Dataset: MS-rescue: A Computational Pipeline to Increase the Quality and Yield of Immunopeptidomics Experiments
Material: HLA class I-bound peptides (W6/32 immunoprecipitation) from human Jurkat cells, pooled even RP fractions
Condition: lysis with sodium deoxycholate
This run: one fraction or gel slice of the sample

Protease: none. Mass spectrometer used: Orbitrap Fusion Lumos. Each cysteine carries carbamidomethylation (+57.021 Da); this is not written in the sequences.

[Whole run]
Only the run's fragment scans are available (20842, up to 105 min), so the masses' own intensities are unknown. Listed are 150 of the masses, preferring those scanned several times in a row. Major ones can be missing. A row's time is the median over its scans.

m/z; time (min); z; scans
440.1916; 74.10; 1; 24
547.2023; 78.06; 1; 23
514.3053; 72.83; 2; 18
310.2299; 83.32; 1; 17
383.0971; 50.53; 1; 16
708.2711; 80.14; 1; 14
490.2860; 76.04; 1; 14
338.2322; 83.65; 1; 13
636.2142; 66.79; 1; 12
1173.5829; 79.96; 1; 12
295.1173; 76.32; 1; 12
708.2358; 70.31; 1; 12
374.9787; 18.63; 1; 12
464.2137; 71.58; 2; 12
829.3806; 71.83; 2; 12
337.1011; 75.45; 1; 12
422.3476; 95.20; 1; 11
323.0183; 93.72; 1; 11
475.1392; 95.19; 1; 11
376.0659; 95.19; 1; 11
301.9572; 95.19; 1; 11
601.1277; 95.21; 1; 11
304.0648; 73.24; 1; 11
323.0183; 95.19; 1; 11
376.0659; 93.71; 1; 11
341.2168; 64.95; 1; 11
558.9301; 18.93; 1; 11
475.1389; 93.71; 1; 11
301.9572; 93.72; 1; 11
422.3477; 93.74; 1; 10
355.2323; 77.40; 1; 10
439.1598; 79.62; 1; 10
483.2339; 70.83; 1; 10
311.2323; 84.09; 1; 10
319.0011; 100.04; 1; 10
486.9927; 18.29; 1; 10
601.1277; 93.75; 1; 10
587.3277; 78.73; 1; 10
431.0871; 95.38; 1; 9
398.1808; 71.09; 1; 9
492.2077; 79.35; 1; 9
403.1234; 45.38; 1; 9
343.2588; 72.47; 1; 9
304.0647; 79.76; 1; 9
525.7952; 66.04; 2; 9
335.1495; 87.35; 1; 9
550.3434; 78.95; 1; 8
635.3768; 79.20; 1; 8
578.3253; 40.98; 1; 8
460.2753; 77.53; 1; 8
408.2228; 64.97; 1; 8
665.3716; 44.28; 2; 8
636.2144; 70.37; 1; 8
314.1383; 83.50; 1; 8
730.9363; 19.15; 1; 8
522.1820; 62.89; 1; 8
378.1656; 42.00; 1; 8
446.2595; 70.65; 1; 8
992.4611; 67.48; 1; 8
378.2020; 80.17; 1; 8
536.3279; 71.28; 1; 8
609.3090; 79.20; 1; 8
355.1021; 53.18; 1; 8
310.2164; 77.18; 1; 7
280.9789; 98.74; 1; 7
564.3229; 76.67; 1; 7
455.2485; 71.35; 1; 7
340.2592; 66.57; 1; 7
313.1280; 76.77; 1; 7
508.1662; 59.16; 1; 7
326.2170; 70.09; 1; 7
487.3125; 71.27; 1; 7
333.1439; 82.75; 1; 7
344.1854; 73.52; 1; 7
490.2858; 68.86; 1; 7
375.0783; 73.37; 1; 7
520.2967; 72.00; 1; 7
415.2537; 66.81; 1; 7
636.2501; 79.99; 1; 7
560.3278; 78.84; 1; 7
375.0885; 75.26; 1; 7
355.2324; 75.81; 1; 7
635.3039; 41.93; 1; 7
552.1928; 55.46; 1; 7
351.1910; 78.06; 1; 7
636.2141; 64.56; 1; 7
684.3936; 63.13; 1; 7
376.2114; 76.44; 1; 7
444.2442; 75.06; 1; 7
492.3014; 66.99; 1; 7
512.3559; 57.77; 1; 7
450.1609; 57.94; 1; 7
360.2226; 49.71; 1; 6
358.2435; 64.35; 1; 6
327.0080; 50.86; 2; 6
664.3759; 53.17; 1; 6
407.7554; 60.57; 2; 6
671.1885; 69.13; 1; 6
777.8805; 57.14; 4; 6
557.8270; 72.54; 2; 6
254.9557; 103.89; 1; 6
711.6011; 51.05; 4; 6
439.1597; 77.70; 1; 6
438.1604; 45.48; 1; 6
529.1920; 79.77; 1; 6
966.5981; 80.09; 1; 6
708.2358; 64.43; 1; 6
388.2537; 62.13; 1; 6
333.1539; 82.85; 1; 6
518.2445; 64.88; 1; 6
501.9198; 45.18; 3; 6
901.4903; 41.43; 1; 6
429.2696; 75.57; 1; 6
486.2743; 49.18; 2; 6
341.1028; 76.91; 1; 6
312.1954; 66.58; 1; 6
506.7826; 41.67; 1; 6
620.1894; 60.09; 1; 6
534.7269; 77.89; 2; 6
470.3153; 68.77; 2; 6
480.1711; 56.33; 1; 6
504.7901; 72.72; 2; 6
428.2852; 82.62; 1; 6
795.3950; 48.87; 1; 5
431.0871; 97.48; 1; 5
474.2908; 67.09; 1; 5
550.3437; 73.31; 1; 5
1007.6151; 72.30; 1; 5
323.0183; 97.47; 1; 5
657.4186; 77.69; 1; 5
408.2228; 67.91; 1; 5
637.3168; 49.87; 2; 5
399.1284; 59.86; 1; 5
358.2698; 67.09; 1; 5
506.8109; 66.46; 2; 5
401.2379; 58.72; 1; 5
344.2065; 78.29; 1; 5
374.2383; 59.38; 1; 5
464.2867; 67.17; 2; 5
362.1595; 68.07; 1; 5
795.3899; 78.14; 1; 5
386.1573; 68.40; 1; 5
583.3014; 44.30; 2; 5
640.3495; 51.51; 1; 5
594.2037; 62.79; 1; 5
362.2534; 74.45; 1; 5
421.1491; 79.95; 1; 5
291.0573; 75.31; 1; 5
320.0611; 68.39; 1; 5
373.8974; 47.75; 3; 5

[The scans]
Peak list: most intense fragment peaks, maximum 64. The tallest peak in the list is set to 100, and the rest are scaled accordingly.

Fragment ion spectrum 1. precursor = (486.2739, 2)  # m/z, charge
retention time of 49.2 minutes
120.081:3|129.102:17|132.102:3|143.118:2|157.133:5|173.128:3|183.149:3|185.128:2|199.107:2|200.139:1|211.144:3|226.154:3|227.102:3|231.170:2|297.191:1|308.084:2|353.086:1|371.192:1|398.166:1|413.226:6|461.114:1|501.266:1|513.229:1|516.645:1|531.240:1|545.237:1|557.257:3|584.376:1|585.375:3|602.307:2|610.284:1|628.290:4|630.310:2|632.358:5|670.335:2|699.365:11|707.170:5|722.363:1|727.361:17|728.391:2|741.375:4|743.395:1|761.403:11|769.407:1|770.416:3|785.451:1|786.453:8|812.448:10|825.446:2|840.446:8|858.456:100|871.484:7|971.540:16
Sequences that fit: {"LPEDSKAVL": "very high, 99%"}
Protein: Jerky protein homolog (JRK, O75564)
Ions assigned:
* 132.102 = y1
* 231.170 = y2
* 632.358 = y6
* 761.403 = y7
* 858.456 = y8
* 211.144 = b2
* 670.335 = b6
* 741.375 = b7
* 371.192 = b7(2+)
* 840.446 = b8
* 743.395 = y7-18
* 183.149 = a2
* 812.448 = a8
* 971.540 = precursor
* 199.107 = internal PE-28
* 200.139 = internal KA
* 227.102 = internal PE
* 557.257 = internal PEDSK
* 628.290 = internal PEDSKA

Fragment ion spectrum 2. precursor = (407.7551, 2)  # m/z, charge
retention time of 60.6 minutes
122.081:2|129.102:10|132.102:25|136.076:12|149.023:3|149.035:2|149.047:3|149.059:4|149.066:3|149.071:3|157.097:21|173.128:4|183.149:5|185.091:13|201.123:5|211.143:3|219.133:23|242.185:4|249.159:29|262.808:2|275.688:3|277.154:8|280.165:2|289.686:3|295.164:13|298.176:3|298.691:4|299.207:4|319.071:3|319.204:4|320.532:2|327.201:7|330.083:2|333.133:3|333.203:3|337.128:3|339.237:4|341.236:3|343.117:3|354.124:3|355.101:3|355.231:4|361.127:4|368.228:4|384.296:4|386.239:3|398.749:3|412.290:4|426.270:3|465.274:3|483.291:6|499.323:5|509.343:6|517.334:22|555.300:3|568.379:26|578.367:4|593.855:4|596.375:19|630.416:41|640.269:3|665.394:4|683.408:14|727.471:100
Sequences that fit: {"SPLKGLSL": "very high, 99%"}
Protein: Ribonucleoside-diphosphate reductase subunit M2 (RRM2, P31350)
Ions assigned:
* 132.102 = y1
* 219.133 = y2
* 517.334 = y5
* 630.416 = y6
* 727.471 = y7
* 185.091 = b2
* 298.176 = b3
* 426.270 = b4
* 483.291 = b5
* 596.375 = b6
* 298.691 = b6(2+)
* 683.408 = b7
* 201.123 = y2-18
* 499.323 = y5-18
* 355.231 = y7-18(2+)
* 280.165 = b3-18
* 578.367 = b6-18
* 289.686 = b6-18(2+)
* 665.394 = b7-18
* 333.203 = b7-18(2+)
* 157.097 = a2
* 568.379 = a6
* 398.749 = precursor-18(2+)
* 183.149 = internal PL-28
* 211.143 = internal PL
* 242.185 = internal LK
* 299.207 = internal LKG
* 339.237 = internal PLK
* 386.239 = internal KGLS
* 412.290 = internal LKGL
* 509.343 = internal PLKGL

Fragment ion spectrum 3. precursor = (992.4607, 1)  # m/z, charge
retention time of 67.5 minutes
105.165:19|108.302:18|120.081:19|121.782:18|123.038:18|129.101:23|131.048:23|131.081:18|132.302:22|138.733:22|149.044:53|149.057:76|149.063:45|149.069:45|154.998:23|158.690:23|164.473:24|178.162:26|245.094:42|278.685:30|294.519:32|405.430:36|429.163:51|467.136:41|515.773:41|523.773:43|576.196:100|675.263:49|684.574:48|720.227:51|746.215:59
Sequences that fit: {"M(ox)PSEDVVSL": "high, 90%"}
Protein: Vacuolar protein sorting-associated protein 35 (VPS35, Q96QK1)
Ions assigned:
* 245.094 = b2
* 576.196 = b5
* 675.263 = b6

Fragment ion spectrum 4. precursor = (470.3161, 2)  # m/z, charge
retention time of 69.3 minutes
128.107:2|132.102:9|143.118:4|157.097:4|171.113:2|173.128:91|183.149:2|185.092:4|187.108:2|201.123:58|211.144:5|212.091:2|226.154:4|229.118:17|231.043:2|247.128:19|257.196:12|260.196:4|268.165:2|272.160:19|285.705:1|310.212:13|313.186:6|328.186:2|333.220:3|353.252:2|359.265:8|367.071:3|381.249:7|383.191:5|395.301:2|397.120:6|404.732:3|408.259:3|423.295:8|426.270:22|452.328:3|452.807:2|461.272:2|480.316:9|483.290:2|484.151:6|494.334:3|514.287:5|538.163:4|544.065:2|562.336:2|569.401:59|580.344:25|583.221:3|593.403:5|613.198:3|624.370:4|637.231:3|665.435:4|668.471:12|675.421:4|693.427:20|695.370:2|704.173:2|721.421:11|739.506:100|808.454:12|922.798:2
Sequences that fit: {"SIAVPIVLK": "very high, 99%"}
Protein: Paired amphipathic helix protein Sin3a (SIN3A, Q96ST3)
Ions assigned:
* 260.196 = y2
* 359.265 = y3
* 569.401 = y5
* 668.471 = y6
* 739.506 = y7
* 201.123 = b2
* 272.160 = b3
* 173.128 = a2
* 143.118 = internal AV-28
* 171.113 = internal AV
* 183.149 = internal PI-28
* 211.144 = internal PI
* 268.165 = internal AVP
* 310.212 = internal VPI
* 381.249 = internal IAVP
* 423.295 = internal PIVL

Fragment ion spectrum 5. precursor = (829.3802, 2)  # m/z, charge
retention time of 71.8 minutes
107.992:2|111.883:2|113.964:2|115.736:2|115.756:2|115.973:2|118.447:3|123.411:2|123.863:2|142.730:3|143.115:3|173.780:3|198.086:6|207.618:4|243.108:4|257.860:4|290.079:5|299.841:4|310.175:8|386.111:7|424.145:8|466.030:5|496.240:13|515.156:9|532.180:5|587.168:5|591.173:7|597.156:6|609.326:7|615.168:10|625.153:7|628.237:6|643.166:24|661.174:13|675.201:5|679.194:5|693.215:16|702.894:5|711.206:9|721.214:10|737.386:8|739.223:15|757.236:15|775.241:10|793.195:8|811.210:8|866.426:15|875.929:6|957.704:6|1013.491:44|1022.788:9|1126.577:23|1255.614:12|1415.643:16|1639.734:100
Sequences that fit: {"QNCELFEQLGEYK": "very high, 99%"}
Protein: Albumin (ALB, P02768)
Ions assigned:
* 310.175 = y2
* 496.240 = y4
* 609.326 = y5
* 737.386 = y6
* 866.426 = y7
* 1013.491 = y8
* 1126.577 = y9
* 1255.614 = y10
* 1415.643 = y11
* 243.108 = b2
* 532.180 = b4
* 386.111 = b3-17
* 515.156 = b4-17
* 628.237 = b5-17

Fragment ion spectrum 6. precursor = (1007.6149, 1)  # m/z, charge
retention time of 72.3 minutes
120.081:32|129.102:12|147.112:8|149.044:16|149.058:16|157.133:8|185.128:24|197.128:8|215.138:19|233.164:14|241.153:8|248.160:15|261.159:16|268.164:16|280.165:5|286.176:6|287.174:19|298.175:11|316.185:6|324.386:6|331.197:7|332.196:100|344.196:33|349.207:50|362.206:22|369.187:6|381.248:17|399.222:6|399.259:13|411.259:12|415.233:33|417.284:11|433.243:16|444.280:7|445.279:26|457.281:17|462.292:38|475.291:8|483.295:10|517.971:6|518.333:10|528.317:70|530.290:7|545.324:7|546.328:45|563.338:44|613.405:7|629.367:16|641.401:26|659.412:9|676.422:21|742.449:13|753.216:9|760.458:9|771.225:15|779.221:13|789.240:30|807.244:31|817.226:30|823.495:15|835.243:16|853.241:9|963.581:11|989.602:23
Sequences that fit: {"ALFLTLTTK": "very high, 99%"}
Protein: Cytochrome c oxidase subunit 2 (MT-CO2, P00403)
Ions assigned:
* 147.112 = y1
* 248.160 = y2
* 349.207 = y3
* 462.292 = y4
* 563.338 = y5
* 676.422 = y6
* 823.495 = y7
* 185.128 = b2
* 332.196 = b3
* 445.279 = b4
* 546.328 = b5
* 659.412 = b6
* 760.458 = b7
* 129.102 = y1-18
* 331.197 = y3-18
* 444.280 = y4-18
* 545.324 = y5-18
* 528.317 = b5-18
* 641.401 = b6-18
* 742.449 = b7-18
* 157.133 = a2
* 417.284 = a4
* 518.333 = a5
* 989.602 = precursor-18
* 197.128 = internal LT-18
* 215.138 = internal LT
* 233.164 = internal LF-28
* 261.159 = internal LF
* 298.175 = internal TLT-18
* 316.185 = internal TLT
* 344.196 = internal FLT-18
* 362.206 = internal FLT
* 475.291 = internal LFLT
* 120.081 = immonium F

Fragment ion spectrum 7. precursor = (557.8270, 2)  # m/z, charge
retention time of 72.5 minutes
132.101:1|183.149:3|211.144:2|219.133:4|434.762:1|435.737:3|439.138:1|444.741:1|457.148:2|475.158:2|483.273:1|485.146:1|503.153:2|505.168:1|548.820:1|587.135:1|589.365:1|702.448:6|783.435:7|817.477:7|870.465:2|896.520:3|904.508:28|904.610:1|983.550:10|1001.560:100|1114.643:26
Sequences that fit: {"LPSDLRTISL": "very high, 99%"}
Protein: Histone-lysine N-methyltransferase SETD5 (SETD5, Q9C0A6)
Ions assigned:
* 132.101 = y1
* 219.133 = y2
* 589.365 = y5
* 702.448 = y6
* 817.477 = y7
* 904.508 = y8
* 1001.560 = y9
* 211.144 = b2
* 783.435 = b7
* 896.520 = b8
* 983.550 = b9
* 483.273 = b9-18(2+)
* 183.149 = a2
* 548.820 = precursor-18(2+)
* 1114.643 = precursor

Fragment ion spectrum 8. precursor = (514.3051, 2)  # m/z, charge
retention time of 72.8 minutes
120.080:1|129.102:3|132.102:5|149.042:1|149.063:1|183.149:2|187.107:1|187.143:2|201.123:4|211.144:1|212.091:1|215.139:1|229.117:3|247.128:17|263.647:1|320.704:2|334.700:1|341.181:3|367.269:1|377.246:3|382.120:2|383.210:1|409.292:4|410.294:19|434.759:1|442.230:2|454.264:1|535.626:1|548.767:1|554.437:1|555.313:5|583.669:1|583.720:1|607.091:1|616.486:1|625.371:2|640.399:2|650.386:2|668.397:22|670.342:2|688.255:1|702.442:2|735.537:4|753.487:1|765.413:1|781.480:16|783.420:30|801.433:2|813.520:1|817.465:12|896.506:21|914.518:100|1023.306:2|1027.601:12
Sequences that fit: {"LPDKTLIDL": "very high, 99%"}
Protein: WD40 repeat-containing protein SMU1 (SMU1, Q2TAY7)
Ions assigned:
* 132.102 = y1
* 247.128 = y2
* 702.442 = y6
* 817.465 = y7
* 914.518 = y8
* 211.144 = b2
* 454.264 = b4
* 555.313 = b5
* 668.397 = b6
* 334.700 = b6(2+)
* 781.480 = b7
* 896.506 = b8
* 229.117 = y2-18
* 650.386 = b6-18
* 183.149 = a2
* 640.399 = a6
* 753.487 = a7
* 1027.601 = precursor
* 187.143 = internal TL-28
* 215.139 = internal TL
* 341.181 = internal PDK
* 442.230 = internal PDKT

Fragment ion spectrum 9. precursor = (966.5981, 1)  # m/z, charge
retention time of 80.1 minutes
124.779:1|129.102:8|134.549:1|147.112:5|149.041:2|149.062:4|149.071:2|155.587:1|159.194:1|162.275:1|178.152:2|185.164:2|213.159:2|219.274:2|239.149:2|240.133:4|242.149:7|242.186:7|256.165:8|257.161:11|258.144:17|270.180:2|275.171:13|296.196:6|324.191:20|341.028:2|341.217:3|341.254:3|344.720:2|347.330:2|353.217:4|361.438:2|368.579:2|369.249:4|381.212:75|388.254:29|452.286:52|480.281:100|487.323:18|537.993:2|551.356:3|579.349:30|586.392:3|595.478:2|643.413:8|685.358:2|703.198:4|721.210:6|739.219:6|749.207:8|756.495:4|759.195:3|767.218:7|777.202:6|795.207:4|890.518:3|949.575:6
Sequences that fit: {"PVPSVVKQI": "high, 90%"}
Protein: Ras-associated and pleckstrin homology domains-containing protein 1 (RAPH1, Q70E73)
Ions assigned:
* 388.254 = y3
* 487.323 = y4
* 586.392 = y5
* 381.212 = b4
* 480.281 = b5
* 579.349 = b6
* 242.149 = y2-18
* 353.217 = a4
* 452.286 = a5
* 551.356 = a6
* 949.575 = precursor-17
* 257.161 = internal KQ

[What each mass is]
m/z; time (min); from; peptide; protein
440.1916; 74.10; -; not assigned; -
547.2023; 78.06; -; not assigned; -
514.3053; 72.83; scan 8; LPDKTLIDL; SMU1
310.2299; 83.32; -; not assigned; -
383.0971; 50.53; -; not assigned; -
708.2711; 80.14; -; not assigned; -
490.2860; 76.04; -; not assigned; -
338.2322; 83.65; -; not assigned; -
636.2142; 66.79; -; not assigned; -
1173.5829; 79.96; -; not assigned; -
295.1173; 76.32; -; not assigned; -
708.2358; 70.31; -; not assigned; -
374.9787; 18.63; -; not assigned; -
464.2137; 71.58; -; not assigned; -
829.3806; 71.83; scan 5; QNCELFEQLGEYK; ALB
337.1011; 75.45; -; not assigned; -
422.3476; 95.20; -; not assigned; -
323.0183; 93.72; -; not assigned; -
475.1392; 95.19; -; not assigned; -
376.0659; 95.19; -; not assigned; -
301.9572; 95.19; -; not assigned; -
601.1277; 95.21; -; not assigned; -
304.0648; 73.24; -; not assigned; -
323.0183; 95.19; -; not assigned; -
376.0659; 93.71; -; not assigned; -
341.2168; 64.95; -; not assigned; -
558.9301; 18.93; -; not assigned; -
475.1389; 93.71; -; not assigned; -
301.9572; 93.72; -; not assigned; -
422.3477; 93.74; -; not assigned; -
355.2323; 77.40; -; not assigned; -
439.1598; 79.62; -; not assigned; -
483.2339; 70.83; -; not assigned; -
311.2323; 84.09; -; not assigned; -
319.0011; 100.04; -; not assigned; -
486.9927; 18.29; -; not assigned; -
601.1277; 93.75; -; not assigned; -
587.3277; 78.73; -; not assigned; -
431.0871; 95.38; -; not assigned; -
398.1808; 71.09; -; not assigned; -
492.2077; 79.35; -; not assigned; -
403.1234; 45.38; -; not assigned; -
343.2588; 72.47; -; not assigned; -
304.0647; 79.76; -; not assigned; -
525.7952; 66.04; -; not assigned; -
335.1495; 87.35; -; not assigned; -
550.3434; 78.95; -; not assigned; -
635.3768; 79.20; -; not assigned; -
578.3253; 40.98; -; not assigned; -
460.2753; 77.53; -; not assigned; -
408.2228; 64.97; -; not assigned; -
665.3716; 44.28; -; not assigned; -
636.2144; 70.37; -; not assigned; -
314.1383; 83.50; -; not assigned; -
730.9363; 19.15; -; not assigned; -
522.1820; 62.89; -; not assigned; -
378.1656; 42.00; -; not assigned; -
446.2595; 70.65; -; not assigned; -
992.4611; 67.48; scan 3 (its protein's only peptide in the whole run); M(ox)PSEDVVSL; VPS35 (rests on one peptide)
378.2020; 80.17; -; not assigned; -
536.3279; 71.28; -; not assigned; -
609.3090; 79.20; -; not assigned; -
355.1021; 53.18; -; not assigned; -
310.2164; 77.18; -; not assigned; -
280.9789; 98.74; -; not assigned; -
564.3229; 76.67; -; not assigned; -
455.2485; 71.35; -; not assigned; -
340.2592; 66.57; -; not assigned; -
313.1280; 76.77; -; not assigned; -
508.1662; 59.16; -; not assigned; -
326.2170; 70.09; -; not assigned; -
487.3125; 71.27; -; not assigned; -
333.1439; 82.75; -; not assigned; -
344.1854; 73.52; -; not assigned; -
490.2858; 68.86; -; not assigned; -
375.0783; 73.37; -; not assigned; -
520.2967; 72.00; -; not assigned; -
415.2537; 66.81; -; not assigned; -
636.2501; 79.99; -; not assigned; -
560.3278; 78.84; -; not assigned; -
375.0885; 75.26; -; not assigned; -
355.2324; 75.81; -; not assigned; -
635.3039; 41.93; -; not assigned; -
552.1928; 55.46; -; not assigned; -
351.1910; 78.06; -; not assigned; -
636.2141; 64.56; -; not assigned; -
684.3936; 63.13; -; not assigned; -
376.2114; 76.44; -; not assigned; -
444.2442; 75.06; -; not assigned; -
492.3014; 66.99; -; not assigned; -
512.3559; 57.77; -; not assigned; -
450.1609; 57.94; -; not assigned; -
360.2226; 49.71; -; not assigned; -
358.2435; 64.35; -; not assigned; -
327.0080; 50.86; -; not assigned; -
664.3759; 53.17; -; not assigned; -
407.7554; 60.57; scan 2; SPLKGLSL; RRM2
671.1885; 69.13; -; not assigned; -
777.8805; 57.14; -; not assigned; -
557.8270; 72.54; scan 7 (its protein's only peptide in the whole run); LPSDLRTISL; SETD5 (rests on one peptide)
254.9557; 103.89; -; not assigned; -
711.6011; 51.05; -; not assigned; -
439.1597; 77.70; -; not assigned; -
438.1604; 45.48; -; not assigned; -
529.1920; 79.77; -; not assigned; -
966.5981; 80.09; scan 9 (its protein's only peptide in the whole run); PVPSVVKQI; RAPH1 (rests on one peptide)
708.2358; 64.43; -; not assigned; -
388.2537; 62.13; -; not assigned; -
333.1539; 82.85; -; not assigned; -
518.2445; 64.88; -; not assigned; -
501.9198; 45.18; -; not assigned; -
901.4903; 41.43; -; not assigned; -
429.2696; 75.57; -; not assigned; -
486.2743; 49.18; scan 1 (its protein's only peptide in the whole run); LPEDSKAVL; JRK (rests on one peptide)
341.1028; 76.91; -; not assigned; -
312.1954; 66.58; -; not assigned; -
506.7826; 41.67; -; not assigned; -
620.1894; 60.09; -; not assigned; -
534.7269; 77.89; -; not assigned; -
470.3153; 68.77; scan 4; SIAVPIVLK; SIN3A
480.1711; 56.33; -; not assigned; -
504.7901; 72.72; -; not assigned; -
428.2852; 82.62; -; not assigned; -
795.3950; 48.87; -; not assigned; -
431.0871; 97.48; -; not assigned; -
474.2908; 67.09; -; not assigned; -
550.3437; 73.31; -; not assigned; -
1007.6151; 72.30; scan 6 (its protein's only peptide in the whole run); ALFLTLTTK; MT-CO2 (rests on one peptide)
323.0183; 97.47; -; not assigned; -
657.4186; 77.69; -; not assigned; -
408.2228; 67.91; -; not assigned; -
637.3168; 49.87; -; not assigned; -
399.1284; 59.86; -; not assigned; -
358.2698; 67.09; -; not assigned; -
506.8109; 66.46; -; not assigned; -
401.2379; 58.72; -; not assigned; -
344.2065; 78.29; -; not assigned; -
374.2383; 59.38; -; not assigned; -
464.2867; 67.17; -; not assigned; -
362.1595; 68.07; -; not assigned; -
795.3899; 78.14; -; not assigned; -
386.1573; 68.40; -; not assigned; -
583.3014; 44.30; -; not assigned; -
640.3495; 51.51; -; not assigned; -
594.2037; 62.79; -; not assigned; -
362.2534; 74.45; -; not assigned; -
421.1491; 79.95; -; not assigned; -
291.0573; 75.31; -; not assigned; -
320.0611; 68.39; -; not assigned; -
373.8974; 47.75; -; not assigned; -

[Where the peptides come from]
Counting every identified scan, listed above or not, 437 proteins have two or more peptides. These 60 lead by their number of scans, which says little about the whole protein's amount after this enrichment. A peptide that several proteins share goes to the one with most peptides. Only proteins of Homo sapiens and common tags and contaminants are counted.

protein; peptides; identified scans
Histone H1.5 (H1-5, P16401); 82; 124
Histone H1.3 (H1-3, P16402); 39; 52
Histone H2B type 1-C/E/F/G/I (H2BC4, P62807) (or a close relative); 23; 31
Histone H1.2 (H1-2, P16403); 19; 29
Ubiquitin-like FUBI-ribosomal protein eS30 fusion protein (FAU, P62861); 15; 24
Albumin (ALB, P02768); 11; 22
Large ribosomal subunit protein uL2 (RPL8, P62917); 5; 21
Histone H1.4 (H1-4, P10412); 12; 19
WD40 repeat-containing protein SMU1 (SMU1, Q2TAY7); 2; 19
Histone H4 (H4C1, P62805); 13; 14
Non-histone chromosomal protein HMG-17 (HMGN2, P05204); 9; 14
Histone H3.1 (H3C1, P68431) (or a close relative); 10; 13
Histone H2A type 1 (H2AC11, P0C0S8) (or a close relative); 10; 13
Prothymosin alpha (PTMA, P06454); 10; 12
Actin, cytoplasmic 2 (ACTG1, P63261) (or a close relative); 8; 12
High mobility group protein B1 (HMGB1, P09429) (or a close relative); 5; 12
RANBP2-like and GRIP domain-containing protein 1 (RGPD1, P0DJD0) (or a close relative); 6; 10
Pre-mRNA-processing-splicing factor 8 (PRPF8, Q6P2Q9); 9; 9
Spectrin beta chain, non-erythrocytic 1 (SPTBN1, Q01082); 7; 9
Ubiquitin-ribosomal protein eL40 fusion protein (UBA52, P62987); 4; 9
Fatty acid synthase (FASN, P49327); 7; 8
Transformation/transcription domain-associated protein (TRRAP, Q9Y4A5); 6; 8
Retinoblastoma-associated protein (RB1, P06400); 5; 8
Ribonucleoside-diphosphate reductase subunit M2 (RRM2, P31350); 5; 8
Isoleucine--tRNA ligase, cytoplasmic (IARS1, P41252); 5; 8
Unconventional myosin-VIIb (MYO7B, Q6PIF6); 4; 8
Small ribosomal subunit protein uS14 (RPS29, P62273); 3; 8
Hemoglobin subunit beta (HBB, P68871); 7; 7
Abnormal spindle-like microcephaly-associated protein (ASPM, Q8IZT6); 5; 7
Nucleolin (NCL, P19338); 4; 7
FACT complex subunit SSRP1 (SSRP1, Q08945); 4; 7
SAM and SH3 domain-containing protein 3 (SASH3, O75995); 3; 7
Large ribosomal subunit protein uL1 (RPL10A, P62906); 5; 6
Sterol regulatory element-binding protein 2 (SREBF2, Q12772); 5; 6
Structural maintenance of chromosomes protein 4 (SMC4, Q9NTJ3); 5; 6
Cytoskeleton-associated protein 5 (CKAP5, Q14008); 5; 6
Hemoglobin subunit alpha (HBA1, P69905); 5; 6
Large ribosomal subunit protein uL23 (RPL23A, P62750); 5; 6
Tubulin beta chain (TUBB, P07437); 5; 6
Eukaryotic translation initiation factor 3 subunit C-like protein (EIF3CL, B5ME19) (or a close relative); 4; 6
Condensin-2 complex subunit D3 (NCAPD3, P42695); 4; 6
CCR4-NOT transcription complex subunit 9 (CNOT9, Q92600); 4; 6
Heterogeneous nuclear ribonucleoprotein A3 (HNRNPA3, P51991); 4; 6
26S proteasome non-ATPase regulatory subunit 8 (PSMD8, P48556); 4; 6
Fidgetin-like protein 1 (FIGNL1, Q6PIW4); 3; 6
Mitochondrial carrier homolog 2 (MTCH2, Q9Y6C9); 3; 6
Structural maintenance of chromosomes protein 2 (SMC2, O95347); 3; 6
Small ribosomal subunit protein uS4 (RPS9, P46781); 3; 6
U5 small nuclear ribonucleoprotein 200 kDa helicase (SNRNP200, O75643); 3; 6
Signal recognition particle subunit SRP68 (SRP68, Q9UHB9); 2; 6
Plectin (PLEC, Q15149); 5; 5
BOS complex subunit NOMO1 (NOMO1, Q15155) (or a close relative); 5; 5
Filamin-A (FLNA, P21333); 5; 5
E3 ubiquitin-protein ligase TRIP12 (TRIP12, Q14669); 5; 5
Small ribosomal subunit protein eS7 (RPS7, P62081); 4; 5
Cilia- and flagella-associated protein 298 (CFAP298, P57076); 4; 5
SWI/SNF-related matrix-associated actin-dependent regulator of chromatin subfamily A member 5 (SMARCA5, O60264); 4; 5
TRPM8 channel-associated factor 1 (TCAF1, Q9Y4C2); 4; 5
AT-rich interactive domain-containing protein 2 (ARID2, Q68CP9); 4; 5
ATP-dependent RNA helicase DDX24 (DDX24, Q9GZR7); 4; 5